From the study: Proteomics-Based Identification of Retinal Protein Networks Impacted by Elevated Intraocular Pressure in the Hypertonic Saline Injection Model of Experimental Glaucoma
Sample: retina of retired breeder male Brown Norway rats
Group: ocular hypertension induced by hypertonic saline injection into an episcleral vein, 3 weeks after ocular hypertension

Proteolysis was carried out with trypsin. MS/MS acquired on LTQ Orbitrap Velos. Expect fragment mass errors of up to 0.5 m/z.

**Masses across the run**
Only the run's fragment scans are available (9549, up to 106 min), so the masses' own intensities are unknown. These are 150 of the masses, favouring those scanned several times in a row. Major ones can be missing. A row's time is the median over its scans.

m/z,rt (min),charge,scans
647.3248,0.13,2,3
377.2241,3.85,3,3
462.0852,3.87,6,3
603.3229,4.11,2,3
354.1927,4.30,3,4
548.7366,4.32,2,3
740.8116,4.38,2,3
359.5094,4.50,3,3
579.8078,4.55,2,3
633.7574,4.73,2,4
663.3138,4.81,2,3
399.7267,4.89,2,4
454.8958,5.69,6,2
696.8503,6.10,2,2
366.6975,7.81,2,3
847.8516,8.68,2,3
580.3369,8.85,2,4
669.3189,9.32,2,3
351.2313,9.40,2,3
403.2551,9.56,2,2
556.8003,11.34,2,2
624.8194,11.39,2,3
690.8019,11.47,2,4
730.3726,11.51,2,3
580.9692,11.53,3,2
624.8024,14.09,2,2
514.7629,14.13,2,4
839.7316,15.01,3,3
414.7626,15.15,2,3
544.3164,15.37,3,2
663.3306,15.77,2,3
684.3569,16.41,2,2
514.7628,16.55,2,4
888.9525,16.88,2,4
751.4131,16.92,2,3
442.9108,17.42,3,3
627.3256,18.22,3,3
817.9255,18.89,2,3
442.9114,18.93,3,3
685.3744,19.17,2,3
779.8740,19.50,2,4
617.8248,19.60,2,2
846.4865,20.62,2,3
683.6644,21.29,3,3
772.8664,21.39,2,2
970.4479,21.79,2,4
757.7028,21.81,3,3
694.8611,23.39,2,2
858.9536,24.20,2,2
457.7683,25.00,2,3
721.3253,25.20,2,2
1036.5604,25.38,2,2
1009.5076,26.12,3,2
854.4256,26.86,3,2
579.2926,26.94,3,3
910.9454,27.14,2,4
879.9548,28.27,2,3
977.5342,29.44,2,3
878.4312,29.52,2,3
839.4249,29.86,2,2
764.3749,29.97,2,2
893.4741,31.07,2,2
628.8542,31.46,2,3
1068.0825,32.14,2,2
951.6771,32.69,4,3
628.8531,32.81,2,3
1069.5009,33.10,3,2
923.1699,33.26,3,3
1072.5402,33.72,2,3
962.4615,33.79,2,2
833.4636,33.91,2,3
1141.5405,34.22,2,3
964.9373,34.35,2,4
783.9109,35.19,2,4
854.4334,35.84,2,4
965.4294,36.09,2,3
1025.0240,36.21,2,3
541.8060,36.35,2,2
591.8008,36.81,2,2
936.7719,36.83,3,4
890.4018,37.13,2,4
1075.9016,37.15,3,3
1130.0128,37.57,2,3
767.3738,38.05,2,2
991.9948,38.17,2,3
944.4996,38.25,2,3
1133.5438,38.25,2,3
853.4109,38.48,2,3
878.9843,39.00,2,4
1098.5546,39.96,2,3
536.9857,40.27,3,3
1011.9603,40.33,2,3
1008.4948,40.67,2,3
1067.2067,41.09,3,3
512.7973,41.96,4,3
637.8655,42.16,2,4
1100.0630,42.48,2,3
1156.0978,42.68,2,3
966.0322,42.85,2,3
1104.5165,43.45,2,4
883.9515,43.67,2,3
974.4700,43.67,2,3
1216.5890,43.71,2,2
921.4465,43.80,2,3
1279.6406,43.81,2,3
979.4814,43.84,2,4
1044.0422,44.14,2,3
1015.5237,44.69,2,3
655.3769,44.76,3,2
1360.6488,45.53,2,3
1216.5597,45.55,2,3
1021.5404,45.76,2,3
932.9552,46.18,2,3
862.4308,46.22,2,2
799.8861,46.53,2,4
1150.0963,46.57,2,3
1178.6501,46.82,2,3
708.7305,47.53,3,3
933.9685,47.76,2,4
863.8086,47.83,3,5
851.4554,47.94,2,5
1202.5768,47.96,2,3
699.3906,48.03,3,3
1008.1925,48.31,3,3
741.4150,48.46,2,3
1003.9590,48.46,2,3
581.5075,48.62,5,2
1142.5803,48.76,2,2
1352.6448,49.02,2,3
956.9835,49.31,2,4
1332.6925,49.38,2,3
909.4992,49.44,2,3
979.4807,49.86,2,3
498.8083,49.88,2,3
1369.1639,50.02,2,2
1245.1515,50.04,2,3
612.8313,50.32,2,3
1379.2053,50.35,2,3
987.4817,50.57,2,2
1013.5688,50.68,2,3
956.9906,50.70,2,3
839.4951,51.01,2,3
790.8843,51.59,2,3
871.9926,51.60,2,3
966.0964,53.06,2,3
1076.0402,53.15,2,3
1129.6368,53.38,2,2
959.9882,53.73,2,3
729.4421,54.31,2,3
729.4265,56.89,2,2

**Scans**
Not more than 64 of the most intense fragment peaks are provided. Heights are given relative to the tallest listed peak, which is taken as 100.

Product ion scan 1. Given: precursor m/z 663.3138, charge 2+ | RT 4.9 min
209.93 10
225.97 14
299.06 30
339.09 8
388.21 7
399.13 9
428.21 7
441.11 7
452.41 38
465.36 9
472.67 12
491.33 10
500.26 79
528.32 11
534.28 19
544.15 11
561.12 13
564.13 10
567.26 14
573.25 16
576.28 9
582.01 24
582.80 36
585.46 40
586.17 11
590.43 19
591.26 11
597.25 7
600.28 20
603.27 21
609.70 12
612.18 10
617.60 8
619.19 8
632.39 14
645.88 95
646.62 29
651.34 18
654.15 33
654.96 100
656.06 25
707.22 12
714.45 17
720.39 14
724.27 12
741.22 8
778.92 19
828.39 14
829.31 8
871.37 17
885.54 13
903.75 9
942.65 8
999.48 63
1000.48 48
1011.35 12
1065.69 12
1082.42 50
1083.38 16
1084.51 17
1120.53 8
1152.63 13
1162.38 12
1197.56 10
Assignment: YYGGGNEGGRAPK
How sure: firm
Close rivals: none in contention
Fragment assignments:
209.93 10 ?
225.97 14 ?
299.06 30 a(2)
339.09 8 ?
388.21 7 ?
399.13 9 ?
428.21 7 ?
441.11 7 b(4)
452.41 38 ?
465.36 9 ?
472.67 12 ?
491.33 10 ?
500.26 79 y(11) 2+
528.32 11 y(5)
534.28 19 ?
544.15 11 ?
561.12 13 ?
564.13 10 ?
567.26 14 ?
573.25 16 ?
576.28 9 ?
582.01 24 ?
582.80 36 ?
585.46 40 y(6)
586.17 11 ?
590.43 19 b(12) 2+
591.26 11 ?
597.25 7 ?
600.28 20 ?
603.27 21 ?
609.70 12 ?
612.18 10 b(6)
617.60 8 ?
619.19 8 ?
632.39 14 ?
645.88 95 ?
646.62 29 ?
651.34 18 ?
654.15 33 parent-H2O 2+
654.96 100 ?
656.06 25 ?
707.22 12 ?
714.45 17 y(7)
720.39 14 ?
724.27 12 b(7)-NH3
741.22 8 b(7)
778.92 19 ?
828.39 14 y(8)
829.31 8 y(8) M+1
871.37 17 ?
885.54 13 y(9)
903.75 9 ?
942.65 8 y(10)
999.48 63 y(11)
1000.48 48 y(11) M+1
1011.35 12 b(10)
1065.69 12 ?
1082.42 50 b(11)
1083.38 16 b(11) M+1
1084.51 17 ?
1120.53 8 ?
1152.63 13 ?
1162.38 12 y(12) or b(12)-NH3
1197.56 10 ?

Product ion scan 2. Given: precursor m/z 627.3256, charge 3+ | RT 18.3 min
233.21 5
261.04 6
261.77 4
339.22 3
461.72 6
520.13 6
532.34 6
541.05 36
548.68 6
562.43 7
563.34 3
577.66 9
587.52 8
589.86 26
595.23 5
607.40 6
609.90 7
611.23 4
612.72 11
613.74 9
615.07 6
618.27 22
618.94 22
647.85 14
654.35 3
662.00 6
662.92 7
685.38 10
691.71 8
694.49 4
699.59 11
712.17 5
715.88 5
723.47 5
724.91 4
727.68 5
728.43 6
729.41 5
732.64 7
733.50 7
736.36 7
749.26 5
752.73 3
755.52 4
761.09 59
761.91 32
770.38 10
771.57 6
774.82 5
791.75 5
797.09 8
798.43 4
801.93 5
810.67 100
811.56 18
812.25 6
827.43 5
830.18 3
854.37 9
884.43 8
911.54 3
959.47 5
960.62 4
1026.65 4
Assignment: IFVGGIKEDTEEHHLR
How sure: tentative
Close rivals: LFVGGIKEDTEEHHLR [tentative]
The sequence fits with Ile and with Leu.
Fragment assignments for the first candidate:
233.21 5 a(2)
261.04 6 ?
261.77 4 ?
339.22 3 ?
461.72 6 ?
520.13 6 ?
532.34 6 ?
541.05 36 y(14) 3+
548.68 6 ?
562.43 7 y(4)
563.34 3 y(4) M+1
577.66 9 ?
587.52 8 b(6)
589.86 26 y(15) 3+
595.23 5 ?
607.40 6 ?
609.90 7 ?
611.23 4 ?
612.72 11 ?
613.74 9 ?
615.07 6 ?
618.27 22 ?
618.94 22 ?
647.85 14 ?
654.35 3 ?
662.00 6 ?
662.92 7 ?
685.38 10 ?
691.71 8 ?
694.49 4 ?
699.59 11 ?
712.17 5 ?
715.88 5 ?
723.47 5 ?
724.91 4 ?
727.68 5 ?
728.43 6 ?
729.41 5 ?
732.64 7 y(12) 2+
733.50 7 ?
736.36 7 ?
749.26 5 ?
752.73 3 ?
755.52 4 ?
761.09 59 y(13) 2+
761.91 32 ?
770.38 10 ?
771.57 6 ?
774.82 5 ?
791.75 5 ?
797.09 8 b(14) 2+
798.43 4 ?
801.93 5 ?
810.67 100 y(14) 2+
811.56 18 ?
812.25 6 ?
827.43 5 ?
830.18 3 ?
854.37 9 ?
884.43 8 ?
911.54 3 ?
959.47 5 ?
960.62 4 ?
1026.65 4 ?

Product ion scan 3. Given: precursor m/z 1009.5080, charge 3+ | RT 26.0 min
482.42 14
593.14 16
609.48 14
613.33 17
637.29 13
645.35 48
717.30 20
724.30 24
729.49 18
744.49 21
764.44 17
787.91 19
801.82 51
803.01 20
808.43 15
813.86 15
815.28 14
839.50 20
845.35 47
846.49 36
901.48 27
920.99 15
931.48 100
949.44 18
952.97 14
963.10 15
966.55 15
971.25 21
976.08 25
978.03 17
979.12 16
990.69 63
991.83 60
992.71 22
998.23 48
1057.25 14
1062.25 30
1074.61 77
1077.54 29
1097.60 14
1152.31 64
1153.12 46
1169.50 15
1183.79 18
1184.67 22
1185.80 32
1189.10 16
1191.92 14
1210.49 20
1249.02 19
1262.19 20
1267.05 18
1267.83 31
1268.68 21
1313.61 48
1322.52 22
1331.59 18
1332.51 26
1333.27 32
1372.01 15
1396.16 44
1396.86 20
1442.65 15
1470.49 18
Assignment: VHKEDDGVPVIC[+57.0215]QVEHPAVTGNLQTQR
How sure: good
Close rivals: none in contention
Fragment assignments:
482.42 14 ?
593.14 16 ?
609.48 14 ?
613.33 17 ?
637.29 13 ?
645.35 48 y(5)
717.30 20 ?
724.30 24 b(6)
729.49 18 ?
744.49 21 ?
764.44 17 ?
787.91 19 ?
801.82 51 ?
803.01 20 ?
808.43 15 ?
813.86 15 ?
815.28 14 ?
839.50 20 y(15) 2+
845.35 47 y(23) 3+
846.49 36 ?
901.48 27 ?
920.99 15 ?
931.48 100 ?
949.44 18 a(9)
952.97 14 ?
963.10 15 ?
966.55 15 ?
971.25 21 ?
976.08 25 y(17) 2+
978.03 17 ?
979.12 16 ?
990.69 63 ?
991.83 60 ?
992.71 22 ?
998.23 48 ?
1057.25 14 ?
1062.25 30 ?
1074.61 77 ?
1077.54 29 ?
1097.60 14 ?
1152.31 64 y(21) 2+
1153.12 46 ?
1169.50 15 ?
1183.79 18 ?
1184.67 22 y(11)
1185.80 32 ?
1189.10 16 ?
1191.92 14 b(22) 2+
1210.49 20 ?
1249.02 19 ?
1262.19 20 ?
1267.05 18 y(23) 2+
1267.83 31 ?
1268.68 21 ?
1313.61 48 ?
1322.52 22 ?
1331.59 18 y(24) 2+ or b(12)-H2O
1332.51 26 ?
1333.27 32 ?
1372.01 15 ?
1396.16 44 y(25) 2+
1396.86 20 ?
1442.65 15 ?
1470.49 18 ?

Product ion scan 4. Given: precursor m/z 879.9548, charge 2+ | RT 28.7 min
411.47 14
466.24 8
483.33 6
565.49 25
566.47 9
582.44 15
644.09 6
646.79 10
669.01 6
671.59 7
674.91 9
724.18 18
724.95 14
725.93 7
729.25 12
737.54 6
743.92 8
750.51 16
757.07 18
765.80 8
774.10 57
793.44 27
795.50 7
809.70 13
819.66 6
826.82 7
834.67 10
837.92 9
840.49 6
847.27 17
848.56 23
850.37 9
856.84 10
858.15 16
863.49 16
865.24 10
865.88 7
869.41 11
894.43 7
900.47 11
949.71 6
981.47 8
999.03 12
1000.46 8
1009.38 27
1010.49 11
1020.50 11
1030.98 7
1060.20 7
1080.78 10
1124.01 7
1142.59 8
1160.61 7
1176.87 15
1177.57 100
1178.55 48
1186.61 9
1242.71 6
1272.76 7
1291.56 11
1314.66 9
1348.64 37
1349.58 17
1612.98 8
Assignment: VIVVGNPAN[+0.9840]TNC[+57.0215]LTASK
How sure: firm
Close rivals: none in contention
Fragment assignments:
411.47 14 b(4)
466.24 8 ?
483.33 6 ?
565.49 25 b(6)-NH3
566.47 9 b(6)-NH3 M+1
582.44 15 b(6)
644.09 6 ?
646.79 10 ?
669.01 6 ?
671.59 7 ?
674.91 9 y(13) 2+
724.18 18 ?
724.95 14 ?
725.93 7 ?
729.25 12 ?
737.54 6 ?
743.92 8 ?
750.51 16 b(8)
757.07 18 ?
765.80 8 ?
774.10 57 y(15) 2+
793.44 27 y(7)
795.50 7 ?
809.70 13 ?
819.66 6 ?
826.82 7 ?
834.67 10 ?
837.92 9 ?
840.49 6 ?
847.27 17 ?
848.56 23 b(9)-NH3
850.37 9 ?
856.84 10 ?
858.15 16 ?
863.49 16 ?
865.24 10 ?
865.88 7 ?
869.41 11 ?
894.43 7 y(8)
900.47 11 ?
949.71 6 ?
981.47 8 ?
999.03 12 ?
1000.46 8 ?
1009.38 27 y(9)
1010.49 11 y(9) M+1
1020.50 11 ?
1030.98 7 ?
1060.20 7 ?
1080.78 10 ?
1124.01 7 ?
1142.59 8 ?
1160.61 7 y(11)-NH3
1176.87 15 ?
1177.57 100 y(11)
1178.55 48 y(11) M+1
1186.61 9 ?
1242.71 6 ?
1272.76 7 ?
1291.56 11 y(12)
1314.66 9 ?
1348.64 37 y(13)
1349.58 17 y(13) M+1
1612.98 8 b(16)

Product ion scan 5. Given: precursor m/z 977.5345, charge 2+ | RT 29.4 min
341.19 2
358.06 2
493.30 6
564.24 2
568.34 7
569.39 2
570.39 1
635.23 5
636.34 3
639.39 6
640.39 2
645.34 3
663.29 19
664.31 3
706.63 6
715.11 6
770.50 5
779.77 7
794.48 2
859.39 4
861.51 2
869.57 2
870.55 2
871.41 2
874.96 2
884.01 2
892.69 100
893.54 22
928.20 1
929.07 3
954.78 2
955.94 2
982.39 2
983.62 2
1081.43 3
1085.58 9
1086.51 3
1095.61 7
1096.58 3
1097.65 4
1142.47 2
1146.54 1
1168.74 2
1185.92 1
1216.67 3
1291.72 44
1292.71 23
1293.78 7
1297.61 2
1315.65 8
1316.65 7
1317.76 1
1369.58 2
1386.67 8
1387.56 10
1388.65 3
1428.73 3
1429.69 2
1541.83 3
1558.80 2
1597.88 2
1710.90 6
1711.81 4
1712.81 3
Assignment: VAPEEHPVLLTEAPLNPK
How sure: firm
Close rivals: none in contention
Fragment assignments:
341.19 2 y(3)-NH3
358.06 2 y(3)
493.30 6 ?
564.24 2 ?
568.34 7 y(5)
569.39 2 y(5) M+1
570.39 1 ?
635.23 5 a(6)
636.34 3 ?
639.39 6 y(6)
640.39 2 y(6) M+1
645.34 3 b(6)-H2O
663.29 19 b(6)
664.31 3 b(6) M+1
706.63 6 ?
715.11 6 y(13) 2+
770.50 5 y(14)-H2O 2+
779.77 7 ?
794.48 2 ?
859.39 4 b(8)
861.51 2 ?
869.57 2 ?
870.55 2 ?
871.41 2 ?
874.96 2 ?
884.01 2 ?
892.69 100 y(16) 2+
893.54 22 ?
928.20 1 ?
929.07 3 ?
954.78 2 ?
955.94 2 ?
982.39 2 y(9)
983.62 2 ?
1081.43 3 ?
1085.58 9 b(10)
1086.51 3 b(10) M+1
1095.61 7 y(10)
1096.58 3 y(10) M+1
1097.65 4 ?
1142.47 2 ?
1146.54 1 ?
1168.74 2 ?
1185.92 1 ?
1216.67 3 ?
1291.72 44 y(12)
1292.71 23 y(12) M+1
1293.78 7 ?
1297.61 2 b(12)-H2O
1315.65 8 b(12)
1316.65 7 b(12) M+1
1317.76 1 ?
1369.58 2 ?
1386.67 8 b(13)
1387.56 10 ?
1388.65 3 ?
1428.73 3 y(13)
1429.69 2 y(13) M+1
1541.83 3 ?
1558.80 2 ?
1597.88 2 ?
1710.90 6 b(16)
1711.81 4 b(16) M+1
1712.81 3 ?

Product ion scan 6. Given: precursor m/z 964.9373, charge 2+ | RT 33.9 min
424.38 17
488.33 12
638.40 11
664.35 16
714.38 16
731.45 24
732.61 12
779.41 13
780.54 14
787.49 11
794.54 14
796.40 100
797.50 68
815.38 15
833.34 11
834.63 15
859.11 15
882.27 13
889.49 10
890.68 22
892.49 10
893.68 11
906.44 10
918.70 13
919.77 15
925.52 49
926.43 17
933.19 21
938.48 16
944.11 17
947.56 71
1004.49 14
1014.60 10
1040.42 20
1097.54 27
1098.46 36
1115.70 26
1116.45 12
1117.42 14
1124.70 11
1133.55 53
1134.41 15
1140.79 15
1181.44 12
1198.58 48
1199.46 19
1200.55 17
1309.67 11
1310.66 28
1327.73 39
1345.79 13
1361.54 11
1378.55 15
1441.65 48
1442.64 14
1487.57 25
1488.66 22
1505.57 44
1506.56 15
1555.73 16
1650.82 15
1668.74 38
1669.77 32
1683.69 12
Assignment: TC[+57.0215]LLNETGDEPFQYKN
How sure: firm
Close rivals: none in contention
Fragment assignments:
424.38 17 y(3)
488.33 12 b(4)
638.40 11 ?
664.35 16 y(11) 2+
714.38 16 b(6)-NH3
731.45 24 b(6)
732.61 12 b(6) M+1
779.41 13 y(6)-NH3
780.54 14 ?
787.49 11 ?
794.54 14 ?
796.40 100 y(6)
797.50 68 ?
815.38 15 b(7)-NH3
833.34 11 ?
834.63 15 y(14) 2+
859.11 15 ?
882.27 13 ?
889.49 10 b(8)
890.68 22 ?
892.49 10 ?
893.68 11 ?
906.44 10 ?
918.70 13 ?
919.77 15 ?
925.52 49 y(7)
926.43 17 y(7) M+1
933.19 21 ?
938.48 16 ?
944.11 17 ?
947.56 71 ?
1004.49 14 b(9)
1014.60 10 ?
1040.42 20 y(8)
1097.54 27 y(9)
1098.46 36 ?
1115.70 26 ?
1116.45 12 b(10)-NH3
1117.42 14 ?
1124.70 11 ?
1133.55 53 b(10)
1134.41 15 b(10) M+1
1140.79 15 ?
1181.44 12 ?
1198.58 48 y(10)
1199.46 19 y(10) M+1
1200.55 17 ?
1309.67 11 ?
1310.66 28 ?
1327.73 39 y(11)
1345.79 13 ?
1361.54 11 ?
1378.55 15 ?
1441.65 48 y(12)
1442.64 14 y(12) M+1
1487.57 25 ?
1488.66 22 ?
1505.57 44 b(13)
1506.56 15 b(13) M+1
1555.73 16 ?
1650.82 15 y(14)-NH3 or b(14)-H2O
1668.74 38 b(14)
1669.77 32 b(14) M+1
1683.69 12 ?

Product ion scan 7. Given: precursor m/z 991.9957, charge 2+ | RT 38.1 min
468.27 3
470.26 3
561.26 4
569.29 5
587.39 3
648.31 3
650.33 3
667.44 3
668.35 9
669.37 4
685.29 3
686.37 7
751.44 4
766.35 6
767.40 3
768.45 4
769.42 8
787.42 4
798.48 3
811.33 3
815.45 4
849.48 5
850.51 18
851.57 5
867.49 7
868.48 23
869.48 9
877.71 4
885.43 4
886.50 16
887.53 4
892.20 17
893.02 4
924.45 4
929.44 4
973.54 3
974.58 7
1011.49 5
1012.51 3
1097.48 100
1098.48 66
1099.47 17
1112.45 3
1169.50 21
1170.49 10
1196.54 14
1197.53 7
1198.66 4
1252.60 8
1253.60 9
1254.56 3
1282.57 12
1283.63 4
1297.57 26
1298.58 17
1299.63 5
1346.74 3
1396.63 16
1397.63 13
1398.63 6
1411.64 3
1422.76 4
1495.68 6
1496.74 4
Assignment: TVTN[+0.9840]AVVTVPAYFNDSQR
How sure: good
Close rivals: none in contention
Fragment assignments:
468.27 3 ?
470.26 3 b(5)-H2O
561.26 4 ?
569.29 5 b(6)-H2O
587.39 3 b(6)
648.31 3 ?
650.33 3 ?
667.44 3 ?
668.35 9 b(7)-H2O
669.37 4 ?
685.29 3 ?
686.37 7 b(7)
751.44 4 ?
766.35 6 y(6)
767.40 3 y(6) M+1
768.45 4 ?
769.42 8 b(8)-H2O
787.42 4 b(8)
798.48 3 ?
811.33 3 ?
815.45 4 ?
849.48 5 ?
850.51 18 ?
851.57 5 ?
867.49 7 ?
868.48 23 b(9)-H2O
869.48 9 ?
877.71 4 ?
885.43 4 ?
886.50 16 b(9)
887.53 4 b(9) M+1
892.20 17 y(16) 2+
893.02 4 ?
924.45 4 ?
929.44 4 y(7)
973.54 3 ?
974.58 7 ?
1011.49 5 ?
1012.51 3 ?
1097.48 100 y(9)
1098.48 66 y(9) M+1
1099.47 17 ?
1112.45 3 ?
1169.50 21 ?
1170.49 10 ?
1196.54 14 y(10)
1197.53 7 y(10) M+1
1198.66 4 ?
1252.60 8 ?
1253.60 9 ?
1254.56 3 ?
1282.57 12 ?
1283.63 4 ?
1297.57 26 y(11)
1298.58 17 y(11) M+1
1299.63 5 ?
1346.74 3 b(13)-H2O
1396.63 16 y(12)
1397.63 13 y(12) M+1
1398.63 6 ?
1411.64 3 ?
1422.76 4 ?
1495.68 6 y(13)
1496.74 4 y(13) M+1

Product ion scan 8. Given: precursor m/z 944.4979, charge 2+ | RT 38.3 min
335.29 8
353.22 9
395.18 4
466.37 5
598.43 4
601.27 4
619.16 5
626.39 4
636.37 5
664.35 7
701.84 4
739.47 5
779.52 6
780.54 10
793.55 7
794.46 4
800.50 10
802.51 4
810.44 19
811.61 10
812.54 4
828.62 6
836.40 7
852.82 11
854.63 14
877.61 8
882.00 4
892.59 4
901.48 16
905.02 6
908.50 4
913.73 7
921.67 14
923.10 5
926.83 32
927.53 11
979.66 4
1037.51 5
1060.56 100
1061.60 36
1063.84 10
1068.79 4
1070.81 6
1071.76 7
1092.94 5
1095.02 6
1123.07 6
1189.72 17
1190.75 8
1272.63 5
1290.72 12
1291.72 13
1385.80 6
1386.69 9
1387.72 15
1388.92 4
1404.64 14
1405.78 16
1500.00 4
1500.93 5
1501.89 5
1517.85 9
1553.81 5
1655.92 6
Assignment: LASVLNTEPALDSELTSK
How sure: firm
Close rivals: none in contention
Fragment assignments:
335.29 8 y(3)
353.22 9 b(4)-H2O
395.18 4 ?
466.37 5 b(5)-H2O
598.43 4 b(6)
601.27 4 ?
619.16 5 ?
626.39 4 ?
636.37 5 ?
664.35 7 y(6)
701.84 4 ?
739.47 5 ?
779.52 6 y(7)
780.54 10 ?
793.55 7 ?
794.46 4 ?
800.50 10 a(8)
802.51 4 ?
810.44 19 b(8)-H2O
811.61 10 b(8)-H2O M+1
812.54 4 ?
828.62 6 b(8)
836.40 7 ?
852.82 11 y(16) 2+
854.63 14 ?
877.61 8 ?
882.00 4 ?
892.59 4 y(8)
901.48 16 ?
905.02 6 ?
908.50 4 b(9)-NH3
913.73 7 ?
921.67 14 ?
923.10 5 ?
926.83 32 ?
927.53 11 ?
979.66 4 b(10)-NH3
1037.51 5 ?
1060.56 100 y(10)
1061.60 36 y(10) M+1
1063.84 10 ?
1068.79 4 ?
1070.81 6 ?
1071.76 7 ?
1092.94 5 ?
1095.02 6 ?
1123.07 6 ?
1189.72 17 y(11)
1190.75 8 y(11) M+1
1272.63 5 y(12)-H2O
1290.72 12 y(12)
1291.72 13 ?
1385.80 6 ?
1386.69 9 y(13)-H2O
1387.72 15 y(13)-NH3
1388.92 4 y(13)-NH3 M+1
1404.64 14 y(13)
1405.78 16 y(13) M+1
1500.00 4 ?
1500.93 5 ?
1501.89 5 ?
1517.85 9 y(14)
1553.81 5 b(15)
1655.92 6 ?

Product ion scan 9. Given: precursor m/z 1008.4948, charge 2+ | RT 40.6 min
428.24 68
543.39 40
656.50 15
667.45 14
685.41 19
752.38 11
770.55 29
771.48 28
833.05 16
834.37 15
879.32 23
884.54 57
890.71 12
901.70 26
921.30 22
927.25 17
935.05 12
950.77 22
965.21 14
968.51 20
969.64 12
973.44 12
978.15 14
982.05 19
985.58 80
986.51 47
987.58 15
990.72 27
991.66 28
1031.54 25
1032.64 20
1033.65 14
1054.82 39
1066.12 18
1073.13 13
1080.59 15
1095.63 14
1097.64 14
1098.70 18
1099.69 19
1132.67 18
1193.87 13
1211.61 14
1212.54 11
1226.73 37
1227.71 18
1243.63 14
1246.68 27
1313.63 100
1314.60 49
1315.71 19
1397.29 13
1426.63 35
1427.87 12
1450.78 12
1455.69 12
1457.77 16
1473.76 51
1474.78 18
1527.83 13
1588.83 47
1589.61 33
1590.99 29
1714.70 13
Assignment: AC[+57.0215]ADATLSQITNNIDPVGR
How sure: firm
Close rivals: none in contention
Fragment assignments:
428.24 68 y(4)
543.39 40 y(5)
656.50 15 y(6)
667.45 14 ?
685.41 19 b(7)-H2O
752.38 11 y(7)-H2O
770.55 29 y(7)
771.48 28 ?
833.05 16 ?
834.37 15 ?
879.32 23 ?
884.54 57 y(8)
890.71 12 ?
901.70 26 ?
921.30 22 ?
927.25 17 ?
935.05 12 ?
950.77 22 ?
965.21 14 ?
968.51 20 y(9)-NH3
969.64 12 y(9)-NH3 M+1
973.44 12 ?
978.15 14 ?
982.05 19 ?
985.58 80 y(9)
986.51 47 y(9) M+1
987.58 15 ?
990.72 27 ?
991.66 28 ?
1031.54 25 b(10)
1032.64 20 b(10) M+1
1033.65 14 ?
1054.82 39 ?
1066.12 18 ?
1073.13 13 ?
1080.59 15 ?
1095.63 14 ?
1097.64 14 ?
1098.70 18 y(10)
1099.69 19 ?
1132.67 18 b(11)
1193.87 13 ?
1211.61 14 ?
1212.54 11 ?
1226.73 37 y(11)
1227.71 18 y(11) M+1
1243.63 14 ?
1246.68 27 b(12)
1313.63 100 y(12)
1314.60 49 y(12) M+1
1315.71 19 ?
1397.29 13 ?
1426.63 35 ?
1427.87 12 ?
1450.78 12 ?
1455.69 12 b(14)-H2O
1457.77 16 ?
1473.76 51 b(14)
1474.78 18 b(14) M+1
1527.83 13 y(14)
1588.83 47 b(15)
1589.61 33 ?
1590.99 29 ?
1714.70 13 ?

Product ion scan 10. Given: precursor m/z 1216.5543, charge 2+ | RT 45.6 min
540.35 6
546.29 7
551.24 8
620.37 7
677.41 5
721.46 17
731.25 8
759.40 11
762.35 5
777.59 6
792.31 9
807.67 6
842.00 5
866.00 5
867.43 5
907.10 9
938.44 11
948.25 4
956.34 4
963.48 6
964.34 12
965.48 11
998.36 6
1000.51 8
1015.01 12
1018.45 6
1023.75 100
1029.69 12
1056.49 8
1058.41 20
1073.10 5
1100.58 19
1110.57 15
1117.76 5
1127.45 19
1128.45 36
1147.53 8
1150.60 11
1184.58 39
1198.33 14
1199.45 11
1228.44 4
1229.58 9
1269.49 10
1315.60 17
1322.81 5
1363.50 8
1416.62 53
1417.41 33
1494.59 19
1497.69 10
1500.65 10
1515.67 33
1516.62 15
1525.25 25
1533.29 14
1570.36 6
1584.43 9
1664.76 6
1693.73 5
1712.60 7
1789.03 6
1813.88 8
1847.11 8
Assignment: LVSSPC[+57.0215]C[+57.0215]IVTSTYGWTANMER
How sure: firm
Close rivals: none in contention
Fragment assignments:
540.35 6 ?
546.29 7 ?
551.24 8 ?
620.37 7 y(5)
677.41 5 ?
721.46 17 y(6)
731.25 8 ?
759.40 11 ?
762.35 5 ?
777.59 6 ?
792.31 9 ?
807.67 6 ?
842.00 5 ?
866.00 5 ?
867.43 5 ?
907.10 9 ?
938.44 11 ?
948.25 4 ?
956.34 4 ?
963.48 6 ?
964.34 12 y(8)
965.48 11 ?
998.36 6 b(9)-H2O
1000.51 8 ?
1015.01 12 ?
1018.45 6 ?
1023.75 100 y(17) 2+
1029.69 12 ?
1056.49 8 ?
1058.41 20 ?
1073.10 5 ?
1100.58 19 ?
1110.57 15 y(19) 2+
1117.76 5 ?
1127.45 19 y(9)
1128.45 36 ?
1147.53 8 ?
1150.60 11 ?
1184.58 39 ?
1198.33 14 ?
1199.45 11 ?
1228.44 4 y(10)
1229.58 9 ?
1269.49 10 ?
1315.60 17 y(11)
1322.81 5 ?
1363.50 8 ?
1416.62 53 y(12)
1417.41 33 ?
1494.59 19 ?
1497.69 10 y(13)-H2O or a(14)
1500.65 10 ?
1515.67 33 y(13)
1516.62 15 y(13) M+1
1525.25 25 ?
1533.29 14 ?
1570.36 6 ?
1584.43 9 ?
1664.76 6 ?
1693.73 5 b(15)-H2O
1712.60 7 ?
1789.03 6 ?
1813.88 8 ?
1847.11 8 ?

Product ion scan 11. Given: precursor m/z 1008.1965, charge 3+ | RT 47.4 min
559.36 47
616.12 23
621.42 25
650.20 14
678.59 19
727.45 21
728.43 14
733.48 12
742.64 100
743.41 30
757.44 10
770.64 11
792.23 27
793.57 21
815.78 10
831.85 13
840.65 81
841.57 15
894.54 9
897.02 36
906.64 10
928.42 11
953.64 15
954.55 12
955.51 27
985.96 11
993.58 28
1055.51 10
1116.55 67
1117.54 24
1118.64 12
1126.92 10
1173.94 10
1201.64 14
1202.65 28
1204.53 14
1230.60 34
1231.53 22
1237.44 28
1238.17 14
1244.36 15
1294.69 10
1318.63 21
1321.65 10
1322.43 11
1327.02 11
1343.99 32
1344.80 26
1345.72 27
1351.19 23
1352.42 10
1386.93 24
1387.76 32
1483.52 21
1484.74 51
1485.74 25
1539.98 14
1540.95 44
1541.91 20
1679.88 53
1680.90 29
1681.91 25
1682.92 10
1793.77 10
Assignment: HIADLAGNPEVILPVPAFN[+0.9840]VINGGSHAGNK
How sure: tentative
Close rivals: HIADLAGNPEVILPVPAFNVIN[+0.9840]GGSHAGNK [speculative]; HIADLAGNPEVILPVPAFNVINGGSHAGN[+0.9840]K [speculative]
Localization is not certain.
Fragment assignments for the first candidate:
559.36 47 b(11) 2+
616.12 23 b(12) 2+
621.42 25 b(6)
650.20 14 ?
678.59 19 ?
727.45 21 y(8)
728.43 14 ?
733.48 12 ?
742.64 100 y(15) 2+
743.41 30 ?
757.44 10 ?
770.64 11 b(15) 2+
792.23 27 y(16) 2+ or b(8)
793.57 21 ?
815.78 10 ?
831.85 13 ?
840.65 81 y(17) 2+
841.57 15 ?
894.54 9 ?
897.02 36 y(18) 2+
906.64 10 ?
928.42 11 b(18) 2+
953.64 15 y(19) 2+
954.55 12 ?
955.51 27 ?
985.96 11 b(19) 2+
993.58 28 ?
1055.51 10 ?
1116.55 67 y(22) 2+
1117.54 24 ?
1118.64 12 ?
1126.92 10 ?
1173.94 10 ?
1201.64 14 y(24) 2+
1202.65 28 a(12)
1204.53 14 ?
1230.60 34 b(12)
1231.53 22 b(12) M+1
1237.44 28 y(25) 2+
1238.17 14 ?
1244.36 15 ?
1294.69 10 ?
1318.63 21 ?
1321.65 10 ?
1322.43 11 ?
1327.02 11 ?
1343.99 32 ?
1344.80 26 ?
1345.72 27 ?
1351.19 23 y(27) 2+
1352.42 10 ?
1386.93 24 y(28) 2+ or y(14)
1387.76 32 ?
1483.52 21 ?
1484.74 51 ?
1485.74 25 ?
1539.98 14 b(15)
1540.95 44 ?
1541.91 20 ?
1679.88 53 y(17)
1680.90 29 y(17) M+1
1681.91 25 ?
1682.92 10 ?
1793.77 10 ?

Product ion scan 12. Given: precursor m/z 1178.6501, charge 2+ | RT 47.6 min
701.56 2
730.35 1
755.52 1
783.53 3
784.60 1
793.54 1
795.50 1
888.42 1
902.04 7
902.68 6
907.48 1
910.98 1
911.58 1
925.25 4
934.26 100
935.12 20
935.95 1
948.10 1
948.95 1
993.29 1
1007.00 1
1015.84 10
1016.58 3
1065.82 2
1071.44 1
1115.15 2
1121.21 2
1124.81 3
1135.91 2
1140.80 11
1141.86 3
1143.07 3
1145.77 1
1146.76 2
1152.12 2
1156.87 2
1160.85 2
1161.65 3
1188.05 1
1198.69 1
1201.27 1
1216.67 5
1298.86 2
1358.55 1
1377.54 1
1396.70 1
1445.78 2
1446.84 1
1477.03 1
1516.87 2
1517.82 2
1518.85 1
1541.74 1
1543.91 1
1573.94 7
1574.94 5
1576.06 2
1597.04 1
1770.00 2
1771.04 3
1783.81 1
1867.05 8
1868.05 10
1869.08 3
Assignment: VQVYPPVGAM[+15.9949]SAPTQLQLSLLK
How sure: firm
Close rivals: none in contention
Fragment assignments:
701.56 2 ?
730.35 1 ?
755.52 1 ?
783.53 3 b(7)
784.60 1 b(7) M+1
793.54 1 ?
795.50 1 ?
888.42 1 ?
902.04 7 ?
902.68 6 ?
907.48 1 ?
910.98 1 ?
911.58 1 ?
925.25 4 y(18)-H2O 2+
934.26 100 y(18) 2+
935.12 20 ?
935.95 1 ?
948.10 1 ?
948.95 1 ?
993.29 1 ?
1007.00 1 ?
1015.84 10 y(19) 2+
1016.58 3 ?
1065.82 2 ?
1071.44 1 ?
1115.15 2 ?
1121.21 2 ?
1124.81 3 ?
1135.91 2 ?
1140.80 11 y(10)
1141.86 3 y(10) M+1
1143.07 3 ?
1145.77 1 ?
1146.76 2 ?
1152.12 2 ?
1156.87 2 ?
1160.85 2 ?
1161.65 3 ?
1188.05 1 ?
1198.69 1 ?
1201.27 1 ?
1216.67 5 b(12)
1298.86 2 y(12)
1358.55 1 ?
1377.54 1 ?
1396.70 1 ?
1445.78 2 ?
1446.84 1 ?
1477.03 1 ?
1516.87 2 ?
1517.82 2 ?
1518.85 1 ?
1541.74 1 ?
1543.91 1 ?
1573.94 7 y(15)
1574.94 5 y(15) M+1
1576.06 2 ?
1597.04 1 ?
1770.00 2 ?
1771.04 3 ?
1783.81 1 ?
1867.05 8 y(18)
1868.05 10 y(18) M+1
1869.08 3 ?

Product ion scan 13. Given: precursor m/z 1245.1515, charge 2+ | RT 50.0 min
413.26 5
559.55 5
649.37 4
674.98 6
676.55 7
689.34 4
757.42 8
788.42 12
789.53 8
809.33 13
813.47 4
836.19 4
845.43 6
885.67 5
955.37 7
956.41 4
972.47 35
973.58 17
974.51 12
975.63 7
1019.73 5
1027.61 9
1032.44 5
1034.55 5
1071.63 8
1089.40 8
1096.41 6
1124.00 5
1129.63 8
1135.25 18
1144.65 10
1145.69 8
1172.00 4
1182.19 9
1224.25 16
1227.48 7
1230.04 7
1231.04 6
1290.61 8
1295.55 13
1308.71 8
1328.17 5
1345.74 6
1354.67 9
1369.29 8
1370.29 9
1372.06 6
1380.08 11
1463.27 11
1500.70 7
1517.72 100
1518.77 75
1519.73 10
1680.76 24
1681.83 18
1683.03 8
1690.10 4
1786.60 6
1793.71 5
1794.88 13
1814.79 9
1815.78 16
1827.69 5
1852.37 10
Assignment: YGKSPYLYPLYGLGELPQGFAR
How sure: firm
Close rivals: none in contention
Fragment assignments:
413.26 5 ?
559.55 5 ?
649.37 4 ?
674.98 6 ?
676.55 7 ?
689.34 4 ?
757.42 8 ?
788.42 12 y(7)
789.53 8 ?
809.33 13 b(7)
813.47 4 ?
836.19 4 ?
845.43 6 ?
885.67 5 ?
955.37 7 b(8)-NH3
956.41 4 ?
972.47 35 b(8)
973.58 17 b(8) M+1
974.51 12 ?
975.63 7 ?
1019.73 5 ?
1027.61 9 y(18) 2+
1032.44 5 ?
1034.55 5 ?
1071.63 8 ?
1089.40 8 ?
1096.41 6 ?
1124.00 5 ?
1129.63 8 ?
1135.25 18 y(20) 2+
1144.65 10 y(11)
1145.69 8 y(11) M+1
1172.00 4 ?
1182.19 9 ?
1224.25 16 ?
1227.48 7 ?
1230.04 7 ?
1231.04 6 ?
1290.61 8 y(12)-NH3
1295.55 13 ?
1308.71 8 ?
1328.17 5 ?
1345.74 6 b(11)
1354.67 9 ?
1369.29 8 ?
1370.29 9 ?
1372.06 6 ?
1380.08 11 ?
1463.27 11 ?
1500.70 7 y(14)-NH3
1517.72 100 y(14)
1518.77 75 y(14) M+1
1519.73 10 ?
1680.76 24 y(15)
1681.83 18 y(15) M+1
1683.03 8 ?
1690.10 4 ?
1786.60 6 ?
1793.71 5 y(16)
1794.88 13 ?
1814.79 9 b(16)
1815.78 16 ?
1827.69 5 ?
1852.37 10 ?

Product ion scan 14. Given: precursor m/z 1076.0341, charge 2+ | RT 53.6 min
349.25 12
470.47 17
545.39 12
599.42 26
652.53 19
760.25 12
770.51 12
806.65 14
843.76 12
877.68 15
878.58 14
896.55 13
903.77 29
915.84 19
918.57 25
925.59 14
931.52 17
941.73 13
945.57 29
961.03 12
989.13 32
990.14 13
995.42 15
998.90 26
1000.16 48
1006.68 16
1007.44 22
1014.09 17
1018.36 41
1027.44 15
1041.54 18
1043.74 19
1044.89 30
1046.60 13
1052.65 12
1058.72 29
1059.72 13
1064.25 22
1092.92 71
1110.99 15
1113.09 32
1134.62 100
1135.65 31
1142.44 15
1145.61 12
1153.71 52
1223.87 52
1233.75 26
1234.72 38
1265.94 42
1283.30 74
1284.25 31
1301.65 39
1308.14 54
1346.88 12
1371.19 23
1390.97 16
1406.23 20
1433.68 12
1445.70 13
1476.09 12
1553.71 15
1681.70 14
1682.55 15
Assignment: NVDM[+15.9949]LSELVQEYDEPILK
How sure: good
Close rivals: none in contention
Fragment assignments:
349.25 12 ?
470.47 17 y(4)
545.39 12 ?
599.42 26 y(5)
652.53 19 ?
760.25 12 ?
770.51 12 ?
806.65 14 ?
843.76 12 ?
877.68 15 y(7)
878.58 14 ?
896.55 13 ?
903.77 29 ?
915.84 19 ?
918.57 25 b(8)
925.59 14 ?
931.52 17 ?
941.73 13 ?
945.57 29 ?
961.03 12 ?
989.13 32 ?
990.14 13 ?
995.42 15 ?
998.90 26 ?
1000.16 48 ?
1006.68 16 y(8)
1007.44 22 ?
1014.09 17 ?
1018.36 41 ?
1027.44 15 ?
1041.54 18 ?
1043.74 19 ?
1044.89 30 ?
1046.60 13 ?
1052.65 12 ?
1058.72 29 ?
1059.72 13 ?
1064.25 22 ?
1092.92 71 ?
1110.99 15 ?
1113.09 32 ?
1134.62 100 y(9)
1135.65 31 y(9) M+1
1142.44 15 ?
1145.61 12 b(10)
1153.71 52 ?
1223.87 52 ?
1233.75 26 y(10)
1234.72 38 ?
1265.94 42 ?
1283.30 74 ?
1284.25 31 ?
1301.65 39 ?
1308.14 54 ?
1346.88 12 y(11)
1371.19 23 ?
1390.97 16 ?
1406.23 20 ?
1433.68 12 ?
1445.70 13 ?
1476.09 12 ?
1553.71 15 ?
1681.70 14 b(14)
1682.55 15 b(14) M+1

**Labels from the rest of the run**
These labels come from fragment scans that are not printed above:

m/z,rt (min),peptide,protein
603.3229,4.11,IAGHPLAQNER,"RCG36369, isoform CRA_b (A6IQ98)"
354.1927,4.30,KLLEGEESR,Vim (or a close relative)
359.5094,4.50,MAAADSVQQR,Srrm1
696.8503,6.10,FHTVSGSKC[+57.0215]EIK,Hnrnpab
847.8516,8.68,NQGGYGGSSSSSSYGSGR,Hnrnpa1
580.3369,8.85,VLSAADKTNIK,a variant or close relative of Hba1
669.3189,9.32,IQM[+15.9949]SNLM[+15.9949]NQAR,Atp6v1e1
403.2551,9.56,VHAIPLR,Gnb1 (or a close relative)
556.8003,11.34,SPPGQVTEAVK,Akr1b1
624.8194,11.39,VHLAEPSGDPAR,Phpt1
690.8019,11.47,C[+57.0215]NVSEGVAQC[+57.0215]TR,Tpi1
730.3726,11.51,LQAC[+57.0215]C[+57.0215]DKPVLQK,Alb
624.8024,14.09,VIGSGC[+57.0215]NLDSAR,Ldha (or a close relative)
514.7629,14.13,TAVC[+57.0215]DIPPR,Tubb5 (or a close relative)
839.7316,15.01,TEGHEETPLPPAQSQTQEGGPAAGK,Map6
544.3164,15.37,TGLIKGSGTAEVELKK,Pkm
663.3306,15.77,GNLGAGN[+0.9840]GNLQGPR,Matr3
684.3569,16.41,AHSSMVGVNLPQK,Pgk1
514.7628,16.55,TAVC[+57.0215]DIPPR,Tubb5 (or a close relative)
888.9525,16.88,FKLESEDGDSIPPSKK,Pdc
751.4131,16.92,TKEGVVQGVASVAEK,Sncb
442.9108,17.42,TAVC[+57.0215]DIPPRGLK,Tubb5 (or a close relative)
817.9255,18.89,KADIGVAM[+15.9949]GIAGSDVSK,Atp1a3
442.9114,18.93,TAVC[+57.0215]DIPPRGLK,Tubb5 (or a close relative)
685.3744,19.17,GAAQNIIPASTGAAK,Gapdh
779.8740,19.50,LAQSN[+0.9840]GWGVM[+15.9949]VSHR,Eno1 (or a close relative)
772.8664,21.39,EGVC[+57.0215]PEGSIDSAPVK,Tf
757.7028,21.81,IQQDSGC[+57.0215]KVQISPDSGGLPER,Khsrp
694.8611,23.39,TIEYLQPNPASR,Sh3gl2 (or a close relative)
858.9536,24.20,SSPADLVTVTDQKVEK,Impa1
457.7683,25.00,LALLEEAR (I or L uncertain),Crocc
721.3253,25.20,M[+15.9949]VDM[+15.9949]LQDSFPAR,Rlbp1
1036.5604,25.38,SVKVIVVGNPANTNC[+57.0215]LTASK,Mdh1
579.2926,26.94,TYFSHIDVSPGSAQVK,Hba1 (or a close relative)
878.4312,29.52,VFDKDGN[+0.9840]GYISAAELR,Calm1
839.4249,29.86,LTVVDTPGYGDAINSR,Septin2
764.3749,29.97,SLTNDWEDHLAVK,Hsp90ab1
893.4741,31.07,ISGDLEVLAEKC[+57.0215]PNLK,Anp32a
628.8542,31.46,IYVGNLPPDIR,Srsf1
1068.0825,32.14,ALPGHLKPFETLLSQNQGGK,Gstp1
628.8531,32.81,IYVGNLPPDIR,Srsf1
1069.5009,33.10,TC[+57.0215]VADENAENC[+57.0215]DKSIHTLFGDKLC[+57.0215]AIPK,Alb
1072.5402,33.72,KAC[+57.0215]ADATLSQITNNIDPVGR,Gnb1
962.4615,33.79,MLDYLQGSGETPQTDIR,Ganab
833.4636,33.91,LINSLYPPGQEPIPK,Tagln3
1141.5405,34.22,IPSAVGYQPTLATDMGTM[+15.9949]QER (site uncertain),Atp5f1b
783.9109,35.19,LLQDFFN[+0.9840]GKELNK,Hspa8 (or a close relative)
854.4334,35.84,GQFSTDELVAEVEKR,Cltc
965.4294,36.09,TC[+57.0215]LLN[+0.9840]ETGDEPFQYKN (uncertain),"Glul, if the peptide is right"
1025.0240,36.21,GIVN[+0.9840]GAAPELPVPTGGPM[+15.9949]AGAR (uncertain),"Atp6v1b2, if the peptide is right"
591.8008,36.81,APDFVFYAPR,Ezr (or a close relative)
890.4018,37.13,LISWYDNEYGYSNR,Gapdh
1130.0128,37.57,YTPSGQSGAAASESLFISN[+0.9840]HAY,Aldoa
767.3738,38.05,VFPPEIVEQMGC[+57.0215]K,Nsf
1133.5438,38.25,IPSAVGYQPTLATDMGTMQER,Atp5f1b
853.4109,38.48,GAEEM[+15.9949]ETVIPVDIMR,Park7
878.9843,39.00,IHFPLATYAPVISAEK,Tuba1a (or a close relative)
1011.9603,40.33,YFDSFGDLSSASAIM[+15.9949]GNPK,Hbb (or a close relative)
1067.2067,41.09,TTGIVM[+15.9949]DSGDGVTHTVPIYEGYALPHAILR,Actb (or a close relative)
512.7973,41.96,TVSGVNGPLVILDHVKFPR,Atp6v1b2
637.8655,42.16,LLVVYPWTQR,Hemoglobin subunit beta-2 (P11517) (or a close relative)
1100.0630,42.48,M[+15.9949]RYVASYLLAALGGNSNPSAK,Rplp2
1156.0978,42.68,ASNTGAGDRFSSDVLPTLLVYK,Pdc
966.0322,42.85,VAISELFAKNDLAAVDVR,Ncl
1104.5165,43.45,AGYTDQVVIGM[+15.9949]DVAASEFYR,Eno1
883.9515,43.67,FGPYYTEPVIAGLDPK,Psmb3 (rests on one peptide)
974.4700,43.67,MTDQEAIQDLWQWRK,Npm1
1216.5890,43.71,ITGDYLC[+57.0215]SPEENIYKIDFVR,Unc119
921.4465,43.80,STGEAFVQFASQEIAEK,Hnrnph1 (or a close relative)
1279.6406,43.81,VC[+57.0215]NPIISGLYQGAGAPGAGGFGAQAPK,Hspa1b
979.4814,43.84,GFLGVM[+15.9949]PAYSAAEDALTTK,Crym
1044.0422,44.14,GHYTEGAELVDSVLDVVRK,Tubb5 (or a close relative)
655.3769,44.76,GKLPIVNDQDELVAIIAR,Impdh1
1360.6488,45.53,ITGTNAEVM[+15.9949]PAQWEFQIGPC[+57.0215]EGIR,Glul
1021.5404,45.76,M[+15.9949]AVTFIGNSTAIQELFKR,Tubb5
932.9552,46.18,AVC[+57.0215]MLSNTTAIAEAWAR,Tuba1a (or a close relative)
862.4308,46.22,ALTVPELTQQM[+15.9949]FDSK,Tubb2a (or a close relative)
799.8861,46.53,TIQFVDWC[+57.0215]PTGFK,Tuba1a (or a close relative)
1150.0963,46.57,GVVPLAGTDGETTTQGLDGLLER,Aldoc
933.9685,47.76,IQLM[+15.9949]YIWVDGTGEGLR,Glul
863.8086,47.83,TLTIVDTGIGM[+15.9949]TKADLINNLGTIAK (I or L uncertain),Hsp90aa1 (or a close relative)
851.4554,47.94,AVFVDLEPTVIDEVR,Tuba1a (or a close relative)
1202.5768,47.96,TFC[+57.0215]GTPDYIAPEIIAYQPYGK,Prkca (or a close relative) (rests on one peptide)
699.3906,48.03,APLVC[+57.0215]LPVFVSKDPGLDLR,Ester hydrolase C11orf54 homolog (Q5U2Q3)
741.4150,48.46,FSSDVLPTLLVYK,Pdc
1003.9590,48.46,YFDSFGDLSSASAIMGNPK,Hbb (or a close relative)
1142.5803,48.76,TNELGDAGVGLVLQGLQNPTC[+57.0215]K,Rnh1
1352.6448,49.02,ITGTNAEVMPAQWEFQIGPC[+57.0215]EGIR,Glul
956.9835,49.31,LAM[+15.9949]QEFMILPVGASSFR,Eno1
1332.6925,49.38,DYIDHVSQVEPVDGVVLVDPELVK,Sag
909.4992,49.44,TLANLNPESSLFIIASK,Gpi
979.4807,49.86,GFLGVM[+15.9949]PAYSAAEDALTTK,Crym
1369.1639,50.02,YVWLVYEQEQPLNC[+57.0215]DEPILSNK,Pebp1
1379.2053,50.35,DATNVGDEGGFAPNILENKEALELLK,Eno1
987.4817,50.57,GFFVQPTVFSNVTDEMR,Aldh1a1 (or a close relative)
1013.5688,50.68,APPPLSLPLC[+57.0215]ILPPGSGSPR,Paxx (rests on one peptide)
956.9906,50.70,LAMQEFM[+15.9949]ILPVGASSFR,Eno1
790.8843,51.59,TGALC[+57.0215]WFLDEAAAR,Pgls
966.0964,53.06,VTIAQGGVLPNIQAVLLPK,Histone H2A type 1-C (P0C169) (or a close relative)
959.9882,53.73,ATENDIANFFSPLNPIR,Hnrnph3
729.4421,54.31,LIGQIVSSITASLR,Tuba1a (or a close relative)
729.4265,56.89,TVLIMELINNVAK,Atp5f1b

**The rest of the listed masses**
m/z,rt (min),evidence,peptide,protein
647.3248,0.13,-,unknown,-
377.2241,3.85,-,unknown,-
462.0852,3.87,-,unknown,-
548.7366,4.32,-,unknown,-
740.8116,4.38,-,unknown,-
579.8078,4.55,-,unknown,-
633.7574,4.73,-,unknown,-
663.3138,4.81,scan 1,YYGGGNEGGRAPK,Hnrnpl
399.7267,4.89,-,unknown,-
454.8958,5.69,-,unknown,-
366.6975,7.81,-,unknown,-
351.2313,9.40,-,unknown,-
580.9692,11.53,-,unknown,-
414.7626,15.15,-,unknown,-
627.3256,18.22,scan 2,IFVGGIKEDTEEHHLR (I or L uncertain),Hnrnpa2b1 (or a close relative)
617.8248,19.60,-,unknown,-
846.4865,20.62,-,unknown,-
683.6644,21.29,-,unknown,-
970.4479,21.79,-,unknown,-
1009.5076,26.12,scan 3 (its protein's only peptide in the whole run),VHKEDDGVPVIC[+57.0215]QVEHPAVTGNLQTQR,Cadm1 (rests on one peptide)
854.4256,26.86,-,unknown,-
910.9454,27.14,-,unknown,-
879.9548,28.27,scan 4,VIVVGNPAN[+0.9840]TNC[+57.0215]LTASK,Mdh1
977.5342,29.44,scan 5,VAPEEHPVLLTEAPLNPK,Actb (or a close relative)
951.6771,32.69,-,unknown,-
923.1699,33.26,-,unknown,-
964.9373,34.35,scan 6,TC[+57.0215]LLNETGDEPFQYKN,Glul
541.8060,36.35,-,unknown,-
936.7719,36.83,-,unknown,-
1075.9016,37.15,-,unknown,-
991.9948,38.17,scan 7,TVTN[+0.9840]AVVTVPAYFNDSQR,Hspa8
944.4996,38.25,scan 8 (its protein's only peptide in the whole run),LASVLNTEPALDSELTSK,Dpp3 (rests on one peptide)
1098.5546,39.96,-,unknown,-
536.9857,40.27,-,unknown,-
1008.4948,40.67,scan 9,AC[+57.0215]ADATLSQITNNIDPVGR,Gnb1
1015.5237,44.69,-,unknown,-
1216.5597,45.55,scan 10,LVSSPC[+57.0215]C[+57.0215]IVTSTYGWTANMER,Hsp90ab1
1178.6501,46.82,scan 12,VQVYPPVGAM[+15.9949]SAPTQLQLSLLK,Sag
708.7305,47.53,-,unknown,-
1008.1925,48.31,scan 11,HIADLAGNPEVILPVPAFN[+0.9840]VINGGSHAGNK (site uncertain),Eno1
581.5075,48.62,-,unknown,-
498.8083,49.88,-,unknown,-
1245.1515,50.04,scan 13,YGKSPYLYPLYGLGELPQGFAR,Gdi1 (or a close relative)
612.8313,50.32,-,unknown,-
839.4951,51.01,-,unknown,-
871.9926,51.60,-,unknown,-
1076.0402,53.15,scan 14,NVDM[+15.9949]LSELVQEYDEPILK,Nap1l4
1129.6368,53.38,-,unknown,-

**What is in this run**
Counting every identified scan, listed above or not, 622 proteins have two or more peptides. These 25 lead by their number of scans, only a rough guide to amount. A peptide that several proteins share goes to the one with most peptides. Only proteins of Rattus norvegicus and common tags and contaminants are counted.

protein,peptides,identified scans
"Alpha-enolase (Eno1, P04764)",34,131
"Tubulin beta-5 chain (Tubb5, P69897)",31,94
"Glyceraldehyde-3-phosphate dehydrogenase (Gapdh, P04797)",26,85
"Ciliary rootlet coiled-coil, rootletin (Crocc, A0A8I5ZM97)",63,80
"Phosphoglycerate kinase 1 (Pgk1, P16617)",33,73
"Vimentin (Vim, P31000)",35,70
"Albumin (Alb, P02770)",34,64
"Pyruvate kinase PKM (Pkm, P11980)",33,64
"Tubulin alpha-1A chain (Tuba1a, P68370) (or a close relative)",26,64
"Actin, cytoplasmic 1 (Actb, P60711) (or a close relative)",22,64
"Heat shock cognate 71 kDa protein (Hspa8, P63018)",29,59
"S-arrestin (Sag, P15887)",28,59
"G protein subunit alpha transducin 1 (Gnat1, D3ZSS5)",21,56
"Heat shock protein HSP 90-alpha (Hsp90aa1, P82995)",28,53
"Glutamine synthetase (Glul, P09606)",21,48
"Clathrin heavy chain 1 (Cltc, P11442)",30,45
"Triosephosphate isomerase (Tpi1, P48500)",18,45
"Creatine kinase B-type (Ckb, P07335)",21,44
"Dihydropyrimidinase-related protein 2 (Dpysl2, P47942)",18,42
"ATP synthase F(1) complex catalytic subunit beta, mitochondrial (Atp5f1b, P10719)",16,42
"Lamin-B1 (Lmnb1, P70615)",28,39
"Fructose-bisphosphate aldolase A (Aldoa, P05065)",23,38
"Aspartate aminotransferase, cytoplasmic (Got1, P13221)",21,37
"Fructose-bisphosphate aldolase C (Aldoc, P09117)",20,37
Hemoglobin subunit beta-2 (P11517),17,37